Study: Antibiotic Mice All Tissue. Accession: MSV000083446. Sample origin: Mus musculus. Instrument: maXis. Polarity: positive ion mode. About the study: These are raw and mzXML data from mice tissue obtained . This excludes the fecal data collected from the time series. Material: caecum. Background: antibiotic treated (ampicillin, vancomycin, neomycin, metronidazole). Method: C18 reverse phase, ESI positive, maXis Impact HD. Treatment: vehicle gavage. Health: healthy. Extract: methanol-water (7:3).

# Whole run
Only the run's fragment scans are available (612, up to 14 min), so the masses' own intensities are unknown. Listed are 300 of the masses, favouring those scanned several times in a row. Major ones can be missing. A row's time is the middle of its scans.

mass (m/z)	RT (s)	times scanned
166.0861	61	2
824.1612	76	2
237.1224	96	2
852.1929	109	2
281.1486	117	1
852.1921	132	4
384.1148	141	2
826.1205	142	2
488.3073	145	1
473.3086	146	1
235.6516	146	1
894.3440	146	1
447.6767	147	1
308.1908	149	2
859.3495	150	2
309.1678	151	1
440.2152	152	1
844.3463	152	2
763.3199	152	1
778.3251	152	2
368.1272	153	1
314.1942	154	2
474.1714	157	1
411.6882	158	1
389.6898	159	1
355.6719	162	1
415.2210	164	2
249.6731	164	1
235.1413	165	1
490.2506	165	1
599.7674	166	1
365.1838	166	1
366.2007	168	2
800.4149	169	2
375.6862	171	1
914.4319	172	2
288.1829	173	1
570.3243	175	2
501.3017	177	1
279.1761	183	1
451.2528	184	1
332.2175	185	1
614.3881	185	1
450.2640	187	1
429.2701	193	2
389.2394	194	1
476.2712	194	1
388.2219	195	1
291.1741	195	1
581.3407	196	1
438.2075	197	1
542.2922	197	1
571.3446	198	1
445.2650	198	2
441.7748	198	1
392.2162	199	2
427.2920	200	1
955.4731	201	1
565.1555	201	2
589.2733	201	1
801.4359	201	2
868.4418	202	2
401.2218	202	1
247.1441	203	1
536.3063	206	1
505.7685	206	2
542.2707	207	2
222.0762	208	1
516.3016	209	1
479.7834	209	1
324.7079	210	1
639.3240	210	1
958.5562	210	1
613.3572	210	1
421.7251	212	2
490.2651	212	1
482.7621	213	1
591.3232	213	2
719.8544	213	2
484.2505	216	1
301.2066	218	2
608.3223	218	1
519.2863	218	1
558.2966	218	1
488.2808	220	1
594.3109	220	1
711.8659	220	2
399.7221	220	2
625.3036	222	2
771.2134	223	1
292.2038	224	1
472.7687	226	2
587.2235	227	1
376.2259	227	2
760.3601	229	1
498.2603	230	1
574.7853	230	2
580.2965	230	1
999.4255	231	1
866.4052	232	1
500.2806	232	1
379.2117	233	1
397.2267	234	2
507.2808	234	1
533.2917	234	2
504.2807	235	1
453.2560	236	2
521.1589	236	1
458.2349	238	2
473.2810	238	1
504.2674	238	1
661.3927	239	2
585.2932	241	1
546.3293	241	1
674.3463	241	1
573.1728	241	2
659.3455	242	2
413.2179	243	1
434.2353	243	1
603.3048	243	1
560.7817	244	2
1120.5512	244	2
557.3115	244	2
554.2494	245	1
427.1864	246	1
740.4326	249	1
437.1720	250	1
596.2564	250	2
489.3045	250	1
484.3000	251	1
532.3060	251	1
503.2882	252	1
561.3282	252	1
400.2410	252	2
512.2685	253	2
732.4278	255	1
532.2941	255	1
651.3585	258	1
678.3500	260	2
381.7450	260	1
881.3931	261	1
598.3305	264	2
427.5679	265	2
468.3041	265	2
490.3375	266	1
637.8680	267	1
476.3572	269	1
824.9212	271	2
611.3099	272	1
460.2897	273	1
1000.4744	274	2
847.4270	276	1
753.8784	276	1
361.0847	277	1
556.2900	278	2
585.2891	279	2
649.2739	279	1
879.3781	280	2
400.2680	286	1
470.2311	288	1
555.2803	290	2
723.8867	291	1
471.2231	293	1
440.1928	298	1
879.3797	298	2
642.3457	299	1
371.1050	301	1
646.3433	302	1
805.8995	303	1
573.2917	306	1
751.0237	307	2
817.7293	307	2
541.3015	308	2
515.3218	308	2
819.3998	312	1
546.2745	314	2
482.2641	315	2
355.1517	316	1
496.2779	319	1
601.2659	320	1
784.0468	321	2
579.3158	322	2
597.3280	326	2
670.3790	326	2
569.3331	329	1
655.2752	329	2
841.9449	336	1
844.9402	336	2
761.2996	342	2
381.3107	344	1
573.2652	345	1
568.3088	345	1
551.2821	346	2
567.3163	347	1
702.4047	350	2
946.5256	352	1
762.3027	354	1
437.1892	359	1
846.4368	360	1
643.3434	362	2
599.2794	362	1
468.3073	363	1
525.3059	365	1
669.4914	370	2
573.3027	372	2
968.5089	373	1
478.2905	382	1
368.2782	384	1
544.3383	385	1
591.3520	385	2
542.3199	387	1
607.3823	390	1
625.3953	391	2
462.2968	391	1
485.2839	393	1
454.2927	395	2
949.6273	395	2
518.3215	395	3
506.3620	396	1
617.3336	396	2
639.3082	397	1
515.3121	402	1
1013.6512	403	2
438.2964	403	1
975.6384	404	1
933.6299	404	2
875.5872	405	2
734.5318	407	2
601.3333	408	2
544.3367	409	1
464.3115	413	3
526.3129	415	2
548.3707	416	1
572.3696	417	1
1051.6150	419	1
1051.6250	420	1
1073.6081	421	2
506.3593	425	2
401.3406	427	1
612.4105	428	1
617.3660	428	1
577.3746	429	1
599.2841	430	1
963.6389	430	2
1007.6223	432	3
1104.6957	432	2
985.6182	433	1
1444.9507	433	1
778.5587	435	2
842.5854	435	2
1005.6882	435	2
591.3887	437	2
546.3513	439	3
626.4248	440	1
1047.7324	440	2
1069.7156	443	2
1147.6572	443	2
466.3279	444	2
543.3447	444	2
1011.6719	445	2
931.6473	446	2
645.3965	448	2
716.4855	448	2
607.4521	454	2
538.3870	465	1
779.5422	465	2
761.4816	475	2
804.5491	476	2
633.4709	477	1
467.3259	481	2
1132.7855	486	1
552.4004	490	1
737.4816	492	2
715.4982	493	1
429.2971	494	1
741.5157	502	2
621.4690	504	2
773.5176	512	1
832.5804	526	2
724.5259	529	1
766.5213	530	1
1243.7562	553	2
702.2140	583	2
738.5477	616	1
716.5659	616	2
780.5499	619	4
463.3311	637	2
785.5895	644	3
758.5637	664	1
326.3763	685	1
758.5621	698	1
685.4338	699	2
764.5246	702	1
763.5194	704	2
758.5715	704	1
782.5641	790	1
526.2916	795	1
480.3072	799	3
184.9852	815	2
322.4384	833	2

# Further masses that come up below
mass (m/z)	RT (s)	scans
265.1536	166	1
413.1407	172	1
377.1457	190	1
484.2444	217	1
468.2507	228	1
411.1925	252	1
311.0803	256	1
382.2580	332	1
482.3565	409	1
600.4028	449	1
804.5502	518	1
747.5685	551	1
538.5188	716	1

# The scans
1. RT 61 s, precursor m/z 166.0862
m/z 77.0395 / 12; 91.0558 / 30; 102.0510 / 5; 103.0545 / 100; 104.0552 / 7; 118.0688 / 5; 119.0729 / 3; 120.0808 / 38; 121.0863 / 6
[M+H]+ of C9H11NO2; best candidate, uncertain: Phenylalanine, NC(Cc1ccccc1)C(=O)O. Estimated probability 0.68.
Annotated peaks: 77.0395 = C6H5+ (C3H7NO2 lost); 103.0545 = C8H7+ (CH5NO2 lost)
Ranked candidates for C9H11NO2 [M+H]+: Phenylalanine, NC(Cc1ccccc1)C(=O)O (68%); something else (32%)

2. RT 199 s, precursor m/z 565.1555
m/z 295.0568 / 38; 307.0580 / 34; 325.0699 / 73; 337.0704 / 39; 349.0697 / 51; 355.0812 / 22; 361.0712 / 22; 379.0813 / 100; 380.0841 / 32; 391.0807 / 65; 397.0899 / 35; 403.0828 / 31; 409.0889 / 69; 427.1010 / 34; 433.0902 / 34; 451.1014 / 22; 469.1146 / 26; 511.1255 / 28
Isoschaftoside, C26H28O14, [M+H]+, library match (level 2). SMILES O=c1cc(-c2ccc(O)cc2)oc2c(C3OC(CO)C(O)C(O)C3O)c(O)c(C3OCC(O)C(O)C3O)c(O)c12 No standard was run, so an isomer is possible.
Annotated peaks: 307.0580 = C18H11O5+; 325.0699 = C18H13O6+; 337.0704 = C19H13O6+; 355.0812 = C19H15O7+; 397.0899 = C21H17O8+; 403.0828 = C23H15O7+; 427.1010 = C22H19O9+; 433.0902 = C24H17O8+; 451.1014 = C24H19O9+; 511.1255 = C26H23O11+ (3 H2O lost)

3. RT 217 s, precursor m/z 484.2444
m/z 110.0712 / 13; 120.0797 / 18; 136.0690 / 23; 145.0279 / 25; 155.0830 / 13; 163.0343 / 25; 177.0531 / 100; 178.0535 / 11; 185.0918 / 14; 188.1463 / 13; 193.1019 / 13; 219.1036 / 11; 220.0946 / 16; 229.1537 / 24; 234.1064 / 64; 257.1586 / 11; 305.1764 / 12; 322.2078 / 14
[M+H]+ of C26H33N3O6; a weak lead is Caffeoyl,feruloyl-spermidine, COc1cc(C=CC(=O)NCCCCNCCCNC(=O)C=Cc2ccc(O)c(O)c2)ccc1O or something close to it. Estimated probability 0.56.
Annotated peaks: 110.0712 = C5H8N3+; 145.0279 = C9H5O2+; 163.0343 = C4H7N2O5+; 177.0531 = C8H7N3O2+•; 185.0918 = C8H13N2O3+; 193.1019 = C15H13+; 219.1036 = C16H13N+•; 229.1537 = C11H21N2O3+; 305.1764 = C18H25O4+

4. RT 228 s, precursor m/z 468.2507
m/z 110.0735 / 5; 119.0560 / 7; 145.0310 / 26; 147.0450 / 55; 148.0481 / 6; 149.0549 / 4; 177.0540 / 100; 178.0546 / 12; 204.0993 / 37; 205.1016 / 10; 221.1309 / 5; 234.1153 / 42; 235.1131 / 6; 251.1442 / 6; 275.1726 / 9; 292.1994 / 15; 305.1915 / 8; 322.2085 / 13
[M+H]+ of C26H33N3O5; a weak lead is COc1cc(C=CC(=O)NCCCCN(CCCN)C(=O)C=Cc2ccc(O)cc2)ccc1O or something close to it. Estimated probability 0.52.
Annotated peaks: 147.0450 = C9H7O2+; 149.0549 = C4H9N2O4+; 177.0540 = C10H9O3+; 221.1309 = C17H17+; 234.1153 = C16H14N2+•; 235.1131 = C17H15O+; 251.1442 = C18H19O+; 305.1915 = C22H25O+
Ranked candidates for C26H33N3O5 [M+H]+: COc1cc(C=CC(=O)NCCCCN(CCCN)C(=O)C=Cc2ccc(O)cc2)ccc1O (12%); COc1cc(C=CC(=O)NCCCCNCCCNC(=O)C=Cc2ccc(O)cc2)ccc1O (11%); COc1cc(C=CC(=O)N(CCCCN)CCCNC(=O)C=Cc2ccc(O)cc2)ccc1O (10%); COc1cc(C=CC(=O)NCCCNCCCCNC(=O)C=Cc2ccc(O)cc2)ccc1O (5%); something else (62%)

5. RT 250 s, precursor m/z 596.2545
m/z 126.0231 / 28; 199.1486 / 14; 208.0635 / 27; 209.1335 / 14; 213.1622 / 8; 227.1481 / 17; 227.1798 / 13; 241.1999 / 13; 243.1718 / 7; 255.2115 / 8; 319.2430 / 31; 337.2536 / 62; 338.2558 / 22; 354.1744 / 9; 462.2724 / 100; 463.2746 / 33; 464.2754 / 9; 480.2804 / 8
[M+H]+ of C26H45NO10S2; a weak lead is 3-Sulfocholyltaurine, CC(CCC(=O)NCCS(=O)(=O)O)C1CCC2C3C(O)CC4CC(OS(=O)(=O)O)CCC4(C)C3CC(O)C12C or something close to it. Estimated probability 0.52.
Annotated peaks: 126.0231 = C2H8NO3S+; 199.1486 = C15H19+; 208.0635 = C7H14NO4S+; 209.1335 = C16H17+; 213.1622 = C16H21+; 227.1481 = C13H23OS+; 227.1798 = C17H23+; 241.1999 = C15H29S+; 255.2115 = C19H27+; 319.2430 = C24H31+
Ranked candidates for C26H45NO10S2 [M+H]+: 3-Sulfocholyltaurine, CC(CCC(=O)NCCS(=O)(=O)O)C1CCC2C3C(O)CC4CC(OS(=O)(=O)O)CCC4(C)C3CC(O)C12C (40%); CC(CCC(=O)NCCS(=O)(=O)O)C1CCC2C3C(OS(=O)(=O)O)CC4CC(O)CCC4(C)C3CC(O)C12C (13%); CC(CCC(=O)NCCS(=O)(=O)O)C1CCC2C3C(OS(=O)(=O)O)C(O)C4CC(O)CCC4(C)C3CCC12C (6%); something else (41%)

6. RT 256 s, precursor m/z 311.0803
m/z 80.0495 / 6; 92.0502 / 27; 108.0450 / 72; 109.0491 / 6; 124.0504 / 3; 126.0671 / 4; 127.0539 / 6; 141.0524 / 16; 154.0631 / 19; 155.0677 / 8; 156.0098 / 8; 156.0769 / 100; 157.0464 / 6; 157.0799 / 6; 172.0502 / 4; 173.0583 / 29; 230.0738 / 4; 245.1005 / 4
[M+H]+ of C12H14N4O4S. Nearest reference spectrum Sulfadimethoxine, COc1cc(NS(=O)(=O)c2ccc(N)cc2)nc(OC)n1; the fit is partial, so an isomer is as likely. The spectrum does not separate it from Sulfadoxine (COc1ncnc(NS(=O)(=O)c2ccc(N)cc2)c1OC).
Annotated peaks: 80.0495 = C5H6N+; 92.0502 = C6H6N+; 108.0450 = C6H6NO+; 124.0504 = C5H6N3O+; 126.0671 = C5H8N3O+; 127.0539 = C10H7+; 141.0524 = C5H7N3O2+•; 154.0631 = C8H10O3+•; 156.0769 = C6H10N3O2+; 172.0502 = C9H6N3O+; 173.0583 = C9H7N3O+•

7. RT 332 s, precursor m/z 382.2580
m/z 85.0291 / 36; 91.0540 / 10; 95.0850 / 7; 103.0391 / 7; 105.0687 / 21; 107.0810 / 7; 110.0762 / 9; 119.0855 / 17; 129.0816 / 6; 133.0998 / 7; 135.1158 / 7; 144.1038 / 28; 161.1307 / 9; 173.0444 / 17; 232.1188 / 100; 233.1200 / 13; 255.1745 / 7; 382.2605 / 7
Tentatively the lipid CAR 14:3;O (C21H35NO5, [M+H]+). Estimated probability 0.55.
Annotated peaks: 85.0291 = C4H5O2+; 91.0540 = C7H7+; 95.0850 = C7H11+; 103.0391 = C4H7O3+; 105.0687 = C8H9+; 119.0855 = C9H11+; 135.1158 = C10H15+; 173.0444 = C7H9O5+; 232.1188 = C10H18NO5+; 255.1745 = C18H23O+; 382.2605 = C21H36NO5+ precursor

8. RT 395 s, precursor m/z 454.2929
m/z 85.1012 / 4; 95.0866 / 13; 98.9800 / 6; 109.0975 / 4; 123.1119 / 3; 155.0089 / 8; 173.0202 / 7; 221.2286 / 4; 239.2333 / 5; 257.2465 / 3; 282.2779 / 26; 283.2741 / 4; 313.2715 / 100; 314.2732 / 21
Lipid: LPE 16:0 (C21H44NO7P, [M+H]+). The spectrum gives chain length, not branching or attachment site.
Annotated peaks: 85.1012 = C6H13+; 95.0866 = C7H11+; 173.0202 = C3H10O6P+; 282.2779 = C18H36NO+; 313.2715 = C19H37O3+

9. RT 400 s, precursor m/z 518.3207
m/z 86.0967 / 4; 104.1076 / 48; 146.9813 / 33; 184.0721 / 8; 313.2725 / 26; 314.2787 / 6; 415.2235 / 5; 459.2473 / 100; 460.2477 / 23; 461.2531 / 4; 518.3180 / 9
Level 3: C24H50NO7P | [M+Na]+ | LPC 16:0 or isomer.
Annotated peaks: 86.0967 = C5H12N+; 104.1076 = C5H14NO+; 146.9813 = C2H5NaO4P+; 313.2725 = C19H37O3+; 415.2235 = C19H37NaO6P+; 459.2473 = C21H41NaO7P+ (C3H9N lost); 518.3180 = C24H50NNaO7P+ precursor

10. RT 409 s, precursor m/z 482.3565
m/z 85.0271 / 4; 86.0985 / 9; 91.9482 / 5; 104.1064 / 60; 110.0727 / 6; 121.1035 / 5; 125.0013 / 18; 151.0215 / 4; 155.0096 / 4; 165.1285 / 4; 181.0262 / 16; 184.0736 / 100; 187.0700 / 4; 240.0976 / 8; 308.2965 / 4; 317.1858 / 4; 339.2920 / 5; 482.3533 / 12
Probably LPC O-16:0, C24H52NO6P, as [M+H]+. Estimated probability 0.72.
Annotated peaks: 104.1064 = C5H14NO+; 165.1285 = C11H17O+; 181.0262 = C5H10O5P+; 184.0736 = C5H15NO4P+; 339.2920 = C21H39O3+

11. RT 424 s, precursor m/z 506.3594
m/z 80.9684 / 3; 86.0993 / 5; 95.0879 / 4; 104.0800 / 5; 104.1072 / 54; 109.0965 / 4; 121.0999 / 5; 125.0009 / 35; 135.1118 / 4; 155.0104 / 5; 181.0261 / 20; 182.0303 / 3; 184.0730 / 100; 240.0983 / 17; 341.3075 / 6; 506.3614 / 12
Lipid LPC O-18:2 (C26H52NO6P, [M+H]+); chains and positions are not fixed. Estimated probability 0.92.
Annotated peaks: 104.1072 = C5H14NO+; 125.0009 = C2H6O4P+; 155.0104 = C3H8O5P+; 181.0261 = C5H10O5P+; 184.0730 = C5H15NO4P+; 240.0983 = C8H19NO5P+; 506.3614 = C26H53NO6P+ precursor

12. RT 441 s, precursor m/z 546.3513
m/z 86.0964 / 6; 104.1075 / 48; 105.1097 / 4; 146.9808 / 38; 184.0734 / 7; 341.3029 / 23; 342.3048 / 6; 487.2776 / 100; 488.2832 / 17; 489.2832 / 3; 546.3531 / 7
C26H54NO7P, seen as [M+Na]+: LPC 18:0. The spectrum gives chain length, not branching or attachment site.
Annotated peaks: 104.1075 = C5H14NO+; 146.9808 = C2H5NaO4P+; 341.3029 = C21H41O3+; 487.2776 = C23H45NaO7P+ (C3H9N lost); 546.3531 = C26H54NNaO7P+ precursor

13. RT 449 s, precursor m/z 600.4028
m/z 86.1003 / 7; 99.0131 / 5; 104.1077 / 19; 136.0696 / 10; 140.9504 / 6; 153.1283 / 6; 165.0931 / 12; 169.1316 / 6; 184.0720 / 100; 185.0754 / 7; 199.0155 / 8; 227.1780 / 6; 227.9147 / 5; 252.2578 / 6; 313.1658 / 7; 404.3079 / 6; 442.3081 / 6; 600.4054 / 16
[M+H]+ of LPC 24:4, C32H58NO7P (rule-based lipid annotation). Double-bond position and branching are not determined.
Annotated peaks: 104.1077 = C5H14NO+; 153.1283 = C10H17O+; 184.0720 = C5H15NO4P+; 199.0155 = C8H8O4P+; 227.1780 = C17H23+; 442.3081 = C24H45NO4P+; 600.4054 = C32H59NO7P+ precursor

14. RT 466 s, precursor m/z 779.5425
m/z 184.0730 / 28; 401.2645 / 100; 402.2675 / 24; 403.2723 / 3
Tentatively the lipid MG 20:4 (C23H38O4, [2M+Na]+). This ion alone may not settle the call. Estimated probability 0.52.
Annotated peaks: 401.2645 = C23H38NaO4+

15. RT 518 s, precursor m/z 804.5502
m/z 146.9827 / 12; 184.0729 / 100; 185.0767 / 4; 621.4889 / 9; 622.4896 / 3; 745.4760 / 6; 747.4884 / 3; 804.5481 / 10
Lipid PC 38:7 (C46H78NO8P, [M+H]+); chains and positions are not fixed. Estimated probability 0.94.
Annotated peaks: 184.0729 = C5H15NO4P+; 745.4760 = C43H70O8P+ (C3H9N lost)

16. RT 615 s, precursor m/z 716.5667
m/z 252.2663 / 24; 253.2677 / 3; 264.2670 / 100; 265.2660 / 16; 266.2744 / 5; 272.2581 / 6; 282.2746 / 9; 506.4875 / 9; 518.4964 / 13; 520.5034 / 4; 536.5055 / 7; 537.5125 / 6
Probably HexCer 34:1;O3, C40H77NO9, as [M+H]+. Estimated probability 0.71.
Annotated peaks: 264.2670 = C18H34N+; 272.2581 = C16H34NO2+; 518.4964 = C34H64NO2+; 536.5055 = C34H66NO3+

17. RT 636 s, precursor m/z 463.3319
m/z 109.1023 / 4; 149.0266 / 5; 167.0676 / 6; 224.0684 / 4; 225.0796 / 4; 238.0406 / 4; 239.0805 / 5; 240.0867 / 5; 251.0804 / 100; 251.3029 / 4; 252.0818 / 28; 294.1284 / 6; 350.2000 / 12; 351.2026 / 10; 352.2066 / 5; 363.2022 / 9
[M+H]+ of C30H42N2O2; a weak lead is 1,4-bis(octylamino)anthracene-9,10-dione, CCCCCCCCNc1ccc(NCCCCCCCC)c2c1C(=O)c1ccccc1C2=O or something close to it. Estimated probability 0.52.
Annotated peaks: 109.1023 = C8H13+; 239.0805 = C14H11N2O2+; 251.0804 = C15H11N2O2+; 350.2000 = C22H26N2O2+•

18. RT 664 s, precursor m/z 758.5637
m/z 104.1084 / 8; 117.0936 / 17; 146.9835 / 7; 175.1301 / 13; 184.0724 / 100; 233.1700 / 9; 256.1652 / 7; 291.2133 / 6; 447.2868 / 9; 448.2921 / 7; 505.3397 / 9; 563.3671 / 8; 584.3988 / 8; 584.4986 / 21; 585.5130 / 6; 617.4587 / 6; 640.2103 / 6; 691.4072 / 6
Tentatively the lipid PC 34:2 (C42H80NO8P, [M+H]+). Estimated probability 0.67.
Annotated peaks: 146.9835 = C4H4O4P+; 184.0724 = C5H15NO4P+; 447.2868 = C23H44O6P+; 563.3671 = C29H56O8P+; 617.4587 = C34H66O7P+

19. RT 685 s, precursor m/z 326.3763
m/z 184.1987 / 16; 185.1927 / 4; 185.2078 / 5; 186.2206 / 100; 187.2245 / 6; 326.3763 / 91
[M]+ of C22H48N: Didecyl-dimethylammonium, CCCCCCCCCC[N+](C)(C)CCCCCCCCCC, or an isomer much like it. Estimated probability 0.91.
Annotated peaks: 186.2206 = C12H28N+; 326.3763 = C22H48N+ precursor

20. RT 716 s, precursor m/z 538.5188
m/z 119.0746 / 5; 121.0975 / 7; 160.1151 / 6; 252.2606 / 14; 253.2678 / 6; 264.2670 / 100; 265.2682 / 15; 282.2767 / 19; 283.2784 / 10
[M+H]+ of Cer 18:1;O2/16:0, C34H67NO3 (rule-based lipid annotation). Double-bond positions are not determined.
Annotated peaks: 264.2670 = C18H34N+

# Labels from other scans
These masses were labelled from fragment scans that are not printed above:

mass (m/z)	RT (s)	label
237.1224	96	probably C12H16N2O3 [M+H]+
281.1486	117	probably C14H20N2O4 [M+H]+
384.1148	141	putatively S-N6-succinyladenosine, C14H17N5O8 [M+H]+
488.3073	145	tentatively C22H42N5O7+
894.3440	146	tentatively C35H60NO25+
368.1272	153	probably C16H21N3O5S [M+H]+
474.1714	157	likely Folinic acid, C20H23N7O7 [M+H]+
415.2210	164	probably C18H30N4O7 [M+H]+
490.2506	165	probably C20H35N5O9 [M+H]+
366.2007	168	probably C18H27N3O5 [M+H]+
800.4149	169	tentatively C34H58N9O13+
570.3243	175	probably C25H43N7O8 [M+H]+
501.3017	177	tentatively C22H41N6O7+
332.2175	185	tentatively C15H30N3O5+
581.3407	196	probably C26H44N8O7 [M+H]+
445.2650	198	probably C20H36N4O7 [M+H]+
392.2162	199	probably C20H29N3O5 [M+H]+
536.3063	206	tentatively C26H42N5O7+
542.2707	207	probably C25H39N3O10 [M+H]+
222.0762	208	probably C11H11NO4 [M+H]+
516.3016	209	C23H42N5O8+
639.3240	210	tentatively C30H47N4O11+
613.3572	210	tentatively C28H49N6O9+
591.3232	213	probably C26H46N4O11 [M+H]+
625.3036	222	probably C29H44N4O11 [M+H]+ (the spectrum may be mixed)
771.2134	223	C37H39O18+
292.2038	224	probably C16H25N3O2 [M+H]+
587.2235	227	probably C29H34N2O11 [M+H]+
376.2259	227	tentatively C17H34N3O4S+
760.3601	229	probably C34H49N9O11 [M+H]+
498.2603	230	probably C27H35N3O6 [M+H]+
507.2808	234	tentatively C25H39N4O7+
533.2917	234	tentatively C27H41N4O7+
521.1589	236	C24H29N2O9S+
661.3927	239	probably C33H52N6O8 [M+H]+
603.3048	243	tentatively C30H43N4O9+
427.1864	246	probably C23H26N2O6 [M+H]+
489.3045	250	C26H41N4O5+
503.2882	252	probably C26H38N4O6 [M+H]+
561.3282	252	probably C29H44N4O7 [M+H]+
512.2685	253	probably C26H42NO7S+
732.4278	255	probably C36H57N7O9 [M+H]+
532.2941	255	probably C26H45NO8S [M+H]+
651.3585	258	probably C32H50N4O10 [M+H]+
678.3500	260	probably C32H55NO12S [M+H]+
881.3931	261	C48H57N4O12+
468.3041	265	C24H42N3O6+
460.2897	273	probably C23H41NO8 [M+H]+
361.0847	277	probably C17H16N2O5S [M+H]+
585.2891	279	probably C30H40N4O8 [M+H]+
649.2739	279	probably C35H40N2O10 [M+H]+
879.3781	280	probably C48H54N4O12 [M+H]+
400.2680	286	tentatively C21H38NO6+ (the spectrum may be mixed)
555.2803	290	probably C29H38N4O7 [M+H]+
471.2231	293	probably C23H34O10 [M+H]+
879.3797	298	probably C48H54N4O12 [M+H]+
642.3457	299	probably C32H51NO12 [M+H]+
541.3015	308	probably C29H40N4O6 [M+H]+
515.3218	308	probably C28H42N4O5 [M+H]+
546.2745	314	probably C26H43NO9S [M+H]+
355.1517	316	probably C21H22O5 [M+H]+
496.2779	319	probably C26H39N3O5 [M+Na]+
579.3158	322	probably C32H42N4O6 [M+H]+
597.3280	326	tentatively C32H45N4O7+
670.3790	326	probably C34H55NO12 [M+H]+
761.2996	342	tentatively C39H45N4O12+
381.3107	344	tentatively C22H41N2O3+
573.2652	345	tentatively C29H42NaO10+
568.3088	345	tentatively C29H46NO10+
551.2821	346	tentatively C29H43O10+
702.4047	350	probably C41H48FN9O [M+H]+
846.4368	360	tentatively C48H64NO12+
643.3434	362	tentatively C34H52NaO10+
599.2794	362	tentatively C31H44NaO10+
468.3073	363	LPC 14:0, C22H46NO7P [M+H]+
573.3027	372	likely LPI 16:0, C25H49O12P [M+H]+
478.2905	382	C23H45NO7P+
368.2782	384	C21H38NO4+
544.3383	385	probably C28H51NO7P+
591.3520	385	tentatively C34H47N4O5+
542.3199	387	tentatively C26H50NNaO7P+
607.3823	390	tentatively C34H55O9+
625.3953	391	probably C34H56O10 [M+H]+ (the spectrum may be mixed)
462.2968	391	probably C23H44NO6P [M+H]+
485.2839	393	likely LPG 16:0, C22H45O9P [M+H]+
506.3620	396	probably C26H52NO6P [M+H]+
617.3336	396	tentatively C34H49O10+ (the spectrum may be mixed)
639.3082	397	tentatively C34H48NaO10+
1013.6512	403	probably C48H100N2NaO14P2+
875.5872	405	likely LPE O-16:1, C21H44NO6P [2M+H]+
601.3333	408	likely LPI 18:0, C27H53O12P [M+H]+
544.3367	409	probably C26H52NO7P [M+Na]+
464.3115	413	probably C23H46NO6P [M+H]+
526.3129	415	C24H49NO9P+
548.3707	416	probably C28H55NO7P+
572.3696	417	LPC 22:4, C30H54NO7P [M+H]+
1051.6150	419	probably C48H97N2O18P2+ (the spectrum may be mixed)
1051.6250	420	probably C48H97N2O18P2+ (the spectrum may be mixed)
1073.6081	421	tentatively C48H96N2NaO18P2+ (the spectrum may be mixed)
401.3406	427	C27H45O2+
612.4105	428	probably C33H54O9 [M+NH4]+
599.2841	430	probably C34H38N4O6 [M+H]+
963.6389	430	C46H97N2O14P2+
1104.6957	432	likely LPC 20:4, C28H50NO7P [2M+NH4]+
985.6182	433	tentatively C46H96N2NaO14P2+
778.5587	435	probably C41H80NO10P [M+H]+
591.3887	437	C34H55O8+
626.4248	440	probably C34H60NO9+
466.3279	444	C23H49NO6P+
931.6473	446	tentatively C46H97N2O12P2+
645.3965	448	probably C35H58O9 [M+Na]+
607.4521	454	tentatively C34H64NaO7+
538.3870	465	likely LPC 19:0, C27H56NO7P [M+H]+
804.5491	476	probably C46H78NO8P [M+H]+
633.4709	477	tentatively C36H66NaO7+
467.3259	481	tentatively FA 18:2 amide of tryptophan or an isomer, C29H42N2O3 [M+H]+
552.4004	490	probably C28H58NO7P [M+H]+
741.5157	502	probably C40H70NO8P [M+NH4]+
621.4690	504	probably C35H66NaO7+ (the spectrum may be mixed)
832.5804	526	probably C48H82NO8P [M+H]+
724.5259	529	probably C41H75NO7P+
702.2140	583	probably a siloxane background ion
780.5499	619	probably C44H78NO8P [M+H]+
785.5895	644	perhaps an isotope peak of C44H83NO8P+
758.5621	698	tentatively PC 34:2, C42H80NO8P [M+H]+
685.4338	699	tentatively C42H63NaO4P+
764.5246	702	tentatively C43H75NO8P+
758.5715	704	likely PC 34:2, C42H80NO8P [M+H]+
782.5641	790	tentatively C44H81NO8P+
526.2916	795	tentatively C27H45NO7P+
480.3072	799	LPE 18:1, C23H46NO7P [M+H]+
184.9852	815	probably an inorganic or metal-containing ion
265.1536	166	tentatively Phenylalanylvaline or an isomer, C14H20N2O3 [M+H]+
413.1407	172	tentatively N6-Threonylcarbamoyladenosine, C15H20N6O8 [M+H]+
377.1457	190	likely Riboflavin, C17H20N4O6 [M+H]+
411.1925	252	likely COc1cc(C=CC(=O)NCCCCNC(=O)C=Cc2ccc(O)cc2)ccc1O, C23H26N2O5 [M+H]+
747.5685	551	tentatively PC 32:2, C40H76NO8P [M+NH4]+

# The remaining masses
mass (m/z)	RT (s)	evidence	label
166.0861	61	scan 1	tentatively Phenylalanine, C9H11NO2 [M+H]+
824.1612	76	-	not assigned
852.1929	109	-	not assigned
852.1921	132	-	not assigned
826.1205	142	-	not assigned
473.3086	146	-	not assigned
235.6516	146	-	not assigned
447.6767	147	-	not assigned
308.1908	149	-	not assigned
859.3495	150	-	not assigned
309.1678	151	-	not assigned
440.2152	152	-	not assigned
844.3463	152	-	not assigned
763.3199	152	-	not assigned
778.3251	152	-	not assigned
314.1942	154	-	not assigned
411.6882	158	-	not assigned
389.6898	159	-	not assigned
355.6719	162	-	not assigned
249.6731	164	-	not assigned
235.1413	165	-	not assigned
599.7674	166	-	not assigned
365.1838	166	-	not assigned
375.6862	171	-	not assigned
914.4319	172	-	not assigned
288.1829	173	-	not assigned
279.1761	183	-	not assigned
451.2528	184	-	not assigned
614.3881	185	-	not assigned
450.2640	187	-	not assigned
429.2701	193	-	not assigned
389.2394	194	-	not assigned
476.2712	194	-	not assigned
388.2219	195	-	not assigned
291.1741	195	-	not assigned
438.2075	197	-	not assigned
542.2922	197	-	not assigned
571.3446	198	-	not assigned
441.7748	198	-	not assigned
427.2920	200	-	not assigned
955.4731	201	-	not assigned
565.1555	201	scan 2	putatively Isoschaftoside, C26H28O14 [M+H]+
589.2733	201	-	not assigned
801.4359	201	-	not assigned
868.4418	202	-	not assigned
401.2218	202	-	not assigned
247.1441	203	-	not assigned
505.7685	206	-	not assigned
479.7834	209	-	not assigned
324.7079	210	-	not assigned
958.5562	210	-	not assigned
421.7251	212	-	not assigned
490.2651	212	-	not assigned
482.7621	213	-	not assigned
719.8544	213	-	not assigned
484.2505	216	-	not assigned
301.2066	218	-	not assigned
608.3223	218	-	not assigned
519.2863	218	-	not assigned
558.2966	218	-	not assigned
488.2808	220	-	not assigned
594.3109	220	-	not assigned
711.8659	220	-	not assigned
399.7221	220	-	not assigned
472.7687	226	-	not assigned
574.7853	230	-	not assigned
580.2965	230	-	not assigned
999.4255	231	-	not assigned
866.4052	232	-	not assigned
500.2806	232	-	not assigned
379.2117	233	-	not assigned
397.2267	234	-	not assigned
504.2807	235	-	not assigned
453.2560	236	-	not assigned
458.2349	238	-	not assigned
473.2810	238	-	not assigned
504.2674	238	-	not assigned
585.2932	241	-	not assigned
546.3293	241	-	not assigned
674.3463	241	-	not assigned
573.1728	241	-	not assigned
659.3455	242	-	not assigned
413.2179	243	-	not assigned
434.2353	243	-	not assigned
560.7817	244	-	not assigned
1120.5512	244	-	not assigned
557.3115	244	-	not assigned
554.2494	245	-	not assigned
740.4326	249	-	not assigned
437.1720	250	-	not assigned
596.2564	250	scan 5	tentatively 3-Sulfocholyltaurine or an isomer, C26H45NO10S2 [M+H]+
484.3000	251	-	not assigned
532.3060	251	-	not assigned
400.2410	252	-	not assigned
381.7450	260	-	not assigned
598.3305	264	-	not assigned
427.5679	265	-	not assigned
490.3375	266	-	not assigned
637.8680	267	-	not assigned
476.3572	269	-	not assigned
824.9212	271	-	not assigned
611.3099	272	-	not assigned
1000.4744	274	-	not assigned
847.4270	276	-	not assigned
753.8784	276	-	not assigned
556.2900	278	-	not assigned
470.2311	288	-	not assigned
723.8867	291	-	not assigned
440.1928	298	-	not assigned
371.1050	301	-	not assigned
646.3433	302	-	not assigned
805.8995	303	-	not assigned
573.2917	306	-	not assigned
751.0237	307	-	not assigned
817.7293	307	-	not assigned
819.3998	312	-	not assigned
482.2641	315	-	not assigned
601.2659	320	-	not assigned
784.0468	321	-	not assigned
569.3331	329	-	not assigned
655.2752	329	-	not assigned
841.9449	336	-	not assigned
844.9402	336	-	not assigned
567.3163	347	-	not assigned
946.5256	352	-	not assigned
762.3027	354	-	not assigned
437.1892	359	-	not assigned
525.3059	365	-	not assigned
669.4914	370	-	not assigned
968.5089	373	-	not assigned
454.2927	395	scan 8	LPE 16:0, C21H44NO7P [M+H]+
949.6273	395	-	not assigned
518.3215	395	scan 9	tentatively LPC 16:0 or an isomer, C24H50NO7P [M+Na]+
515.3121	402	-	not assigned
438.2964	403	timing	probably [M+H]+ of the molecule that gives 875.5872 (likely LPE O-16:1)
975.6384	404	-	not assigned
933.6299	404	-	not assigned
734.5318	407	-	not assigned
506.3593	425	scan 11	LPC O-18:2, C26H52NO6P [M+H]+
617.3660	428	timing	probably [M+Na]+ of the molecule that gives 612.4105 (C33H54O9)
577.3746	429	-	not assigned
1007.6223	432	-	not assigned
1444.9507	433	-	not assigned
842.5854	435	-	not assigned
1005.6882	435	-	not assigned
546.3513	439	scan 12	putatively LPC 18:0, C26H54NO7P [M+Na]+
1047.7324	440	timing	probably [2M+H]+ of the molecule that gives 546.3513 (putatively LPC 18:0)
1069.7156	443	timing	probably [2M+Na]+ of the molecule that gives 546.3513 (putatively LPC 18:0)
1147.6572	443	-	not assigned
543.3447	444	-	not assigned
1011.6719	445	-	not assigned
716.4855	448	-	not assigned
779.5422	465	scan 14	tentatively MG 20:4, C23H38O4 [2M+Na]+
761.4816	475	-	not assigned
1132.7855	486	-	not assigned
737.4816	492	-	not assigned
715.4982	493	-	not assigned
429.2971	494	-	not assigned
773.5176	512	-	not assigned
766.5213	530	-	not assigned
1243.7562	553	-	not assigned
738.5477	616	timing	probably [M+Na]+ of the molecule that gives 716.5659 (likely HexCer 34:1;O3)
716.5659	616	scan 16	likely HexCer 34:1;O3, C40H77NO9 [M+H]+
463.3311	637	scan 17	tentatively 1,4-bis(octylamino)anthracene-9,10-dione or an isomer, C30H42N2O2 [M+H]+, usually a lab contaminant
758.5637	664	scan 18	tentatively PC 34:2, C42H80NO8P [M+H]+
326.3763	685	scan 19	Didecyl-dimethylammonium or an isomer, C22H48N [M]+, usually a lab contaminant
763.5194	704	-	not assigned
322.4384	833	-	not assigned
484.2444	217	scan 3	tentatively Caffeoyl,feruloyl-spermidine or an isomer, C26H33N3O6 [M+H]+
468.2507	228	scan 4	tentatively COc1cc(C=CC(=O)NCCCCN(CCCN)C(=O)C=Cc2ccc(O)cc2)ccc1O or an isomer, C26H33N3O5 [M+H]+
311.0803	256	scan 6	tentatively Sulfadimethoxine or an isomer, C12H14N4O4S [M+H]+, often an added standard
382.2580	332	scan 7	tentatively CAR 14:3;O, C21H35NO5 [M+H]+
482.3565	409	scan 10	likely LPC O-16:0, C24H52NO6P [M+H]+
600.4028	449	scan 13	LPC 24:4, C32H58NO7P [M+H]+
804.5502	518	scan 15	PC 38:7, C46H78NO8P [M+H]+
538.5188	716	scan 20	Cer 18:1;O2/16:0, C34H67NO3 [M+H]+

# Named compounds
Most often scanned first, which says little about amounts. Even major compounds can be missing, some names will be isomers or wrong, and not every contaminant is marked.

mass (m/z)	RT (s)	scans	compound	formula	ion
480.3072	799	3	LPE 18:1	C23H46NO7P	[M+H]+
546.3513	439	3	putatively LPC 18:0	C26H54NO7P	[M+Na]+
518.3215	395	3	tentatively LPC 16:0 or an isomer	C24H50NO7P	[M+Na]+
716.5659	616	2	likely HexCer 34:1;O3	C40H77NO9	[M+H]+
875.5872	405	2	likely LPE O-16:1	C21H44NO6P	[2M+H]+
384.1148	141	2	putatively S-N6-succinyladenosine	C14H17N5O8	[M+H]+
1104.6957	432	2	likely LPC 20:4	C28H50NO7P	[2M+NH4]+
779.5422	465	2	tentatively MG 20:4	C23H38O4	[2M+Na]+
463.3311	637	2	tentatively 1,4-bis(octylamino)anthracene-9,10-dione or an isomer, usually a lab contaminant	C30H42N2O2	[M+H]+
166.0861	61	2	tentatively Phenylalanine	C9H11NO2	[M+H]+
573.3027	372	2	likely LPI 16:0	C25H49O12P	[M+H]+
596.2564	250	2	tentatively 3-Sulfocholyltaurine or an isomer	C26H45NO10S2	[M+H]+
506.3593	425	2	LPC O-18:2	C26H52NO6P	[M+H]+
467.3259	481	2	tentatively FA 18:2 amide of tryptophan or an isomer	C29H42N2O3	[M+H]+
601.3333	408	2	likely LPI 18:0	C27H53O12P	[M+H]+
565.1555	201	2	putatively Isoschaftoside	C26H28O14	[M+H]+
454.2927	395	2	LPE 16:0	C21H44NO7P	[M+H]+
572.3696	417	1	LPC 22:4	C30H54NO7P	[M+H]+
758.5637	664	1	tentatively PC 34:2	C42H80NO8P	[M+H]+
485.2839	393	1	likely LPG 16:0	C22H45O9P	[M+H]+
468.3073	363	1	LPC 14:0	C22H46NO7P	[M+H]+
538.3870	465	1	likely LPC 19:0	C27H56NO7P	[M+H]+
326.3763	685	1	Didecyl-dimethylammonium or an isomer, usually a lab contaminant	C22H48N	[M]+
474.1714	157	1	likely Folinic acid	C20H23N7O7	[M+H]+
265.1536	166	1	tentatively Phenylalanylvaline or an isomer	C14H20N2O3	[M+H]+
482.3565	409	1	likely LPC O-16:0	C24H52NO6P	[M+H]+
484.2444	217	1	tentatively Caffeoyl,feruloyl-spermidine or an isomer	C26H33N3O6	[M+H]+
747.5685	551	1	tentatively PC 32:2	C40H76NO8P	[M+NH4]+
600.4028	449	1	LPC 24:4	C32H58NO7P	[M+H]+
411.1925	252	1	likely COc1cc(C=CC(=O)NCCCCNC(=O)C=Cc2ccc(O)cc2)ccc1O	C23H26N2O5	[M+H]+
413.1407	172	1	tentatively N6-Threonylcarbamoyladenosine	C15H20N6O8	[M+H]+
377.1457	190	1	likely Riboflavin	C17H20N4O6	[M+H]+
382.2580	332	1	tentatively CAR 14:3;O	C21H35NO5	[M+H]+
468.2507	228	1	tentatively COc1cc(C=CC(=O)NCCCCN(CCCN)C(=O)C=Cc2ccc(O)cc2)ccc1O or an isomer	C26H33N3O5	[M+H]+
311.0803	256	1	tentatively Sulfadimethoxine or an isomer, often an added standard	C12H14N4O4S	[M+H]+
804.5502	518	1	PC 38:7	C46H78NO8P	[M+H]+
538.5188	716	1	Cer 18:1;O2/16:0	C34H67NO3	[M+H]+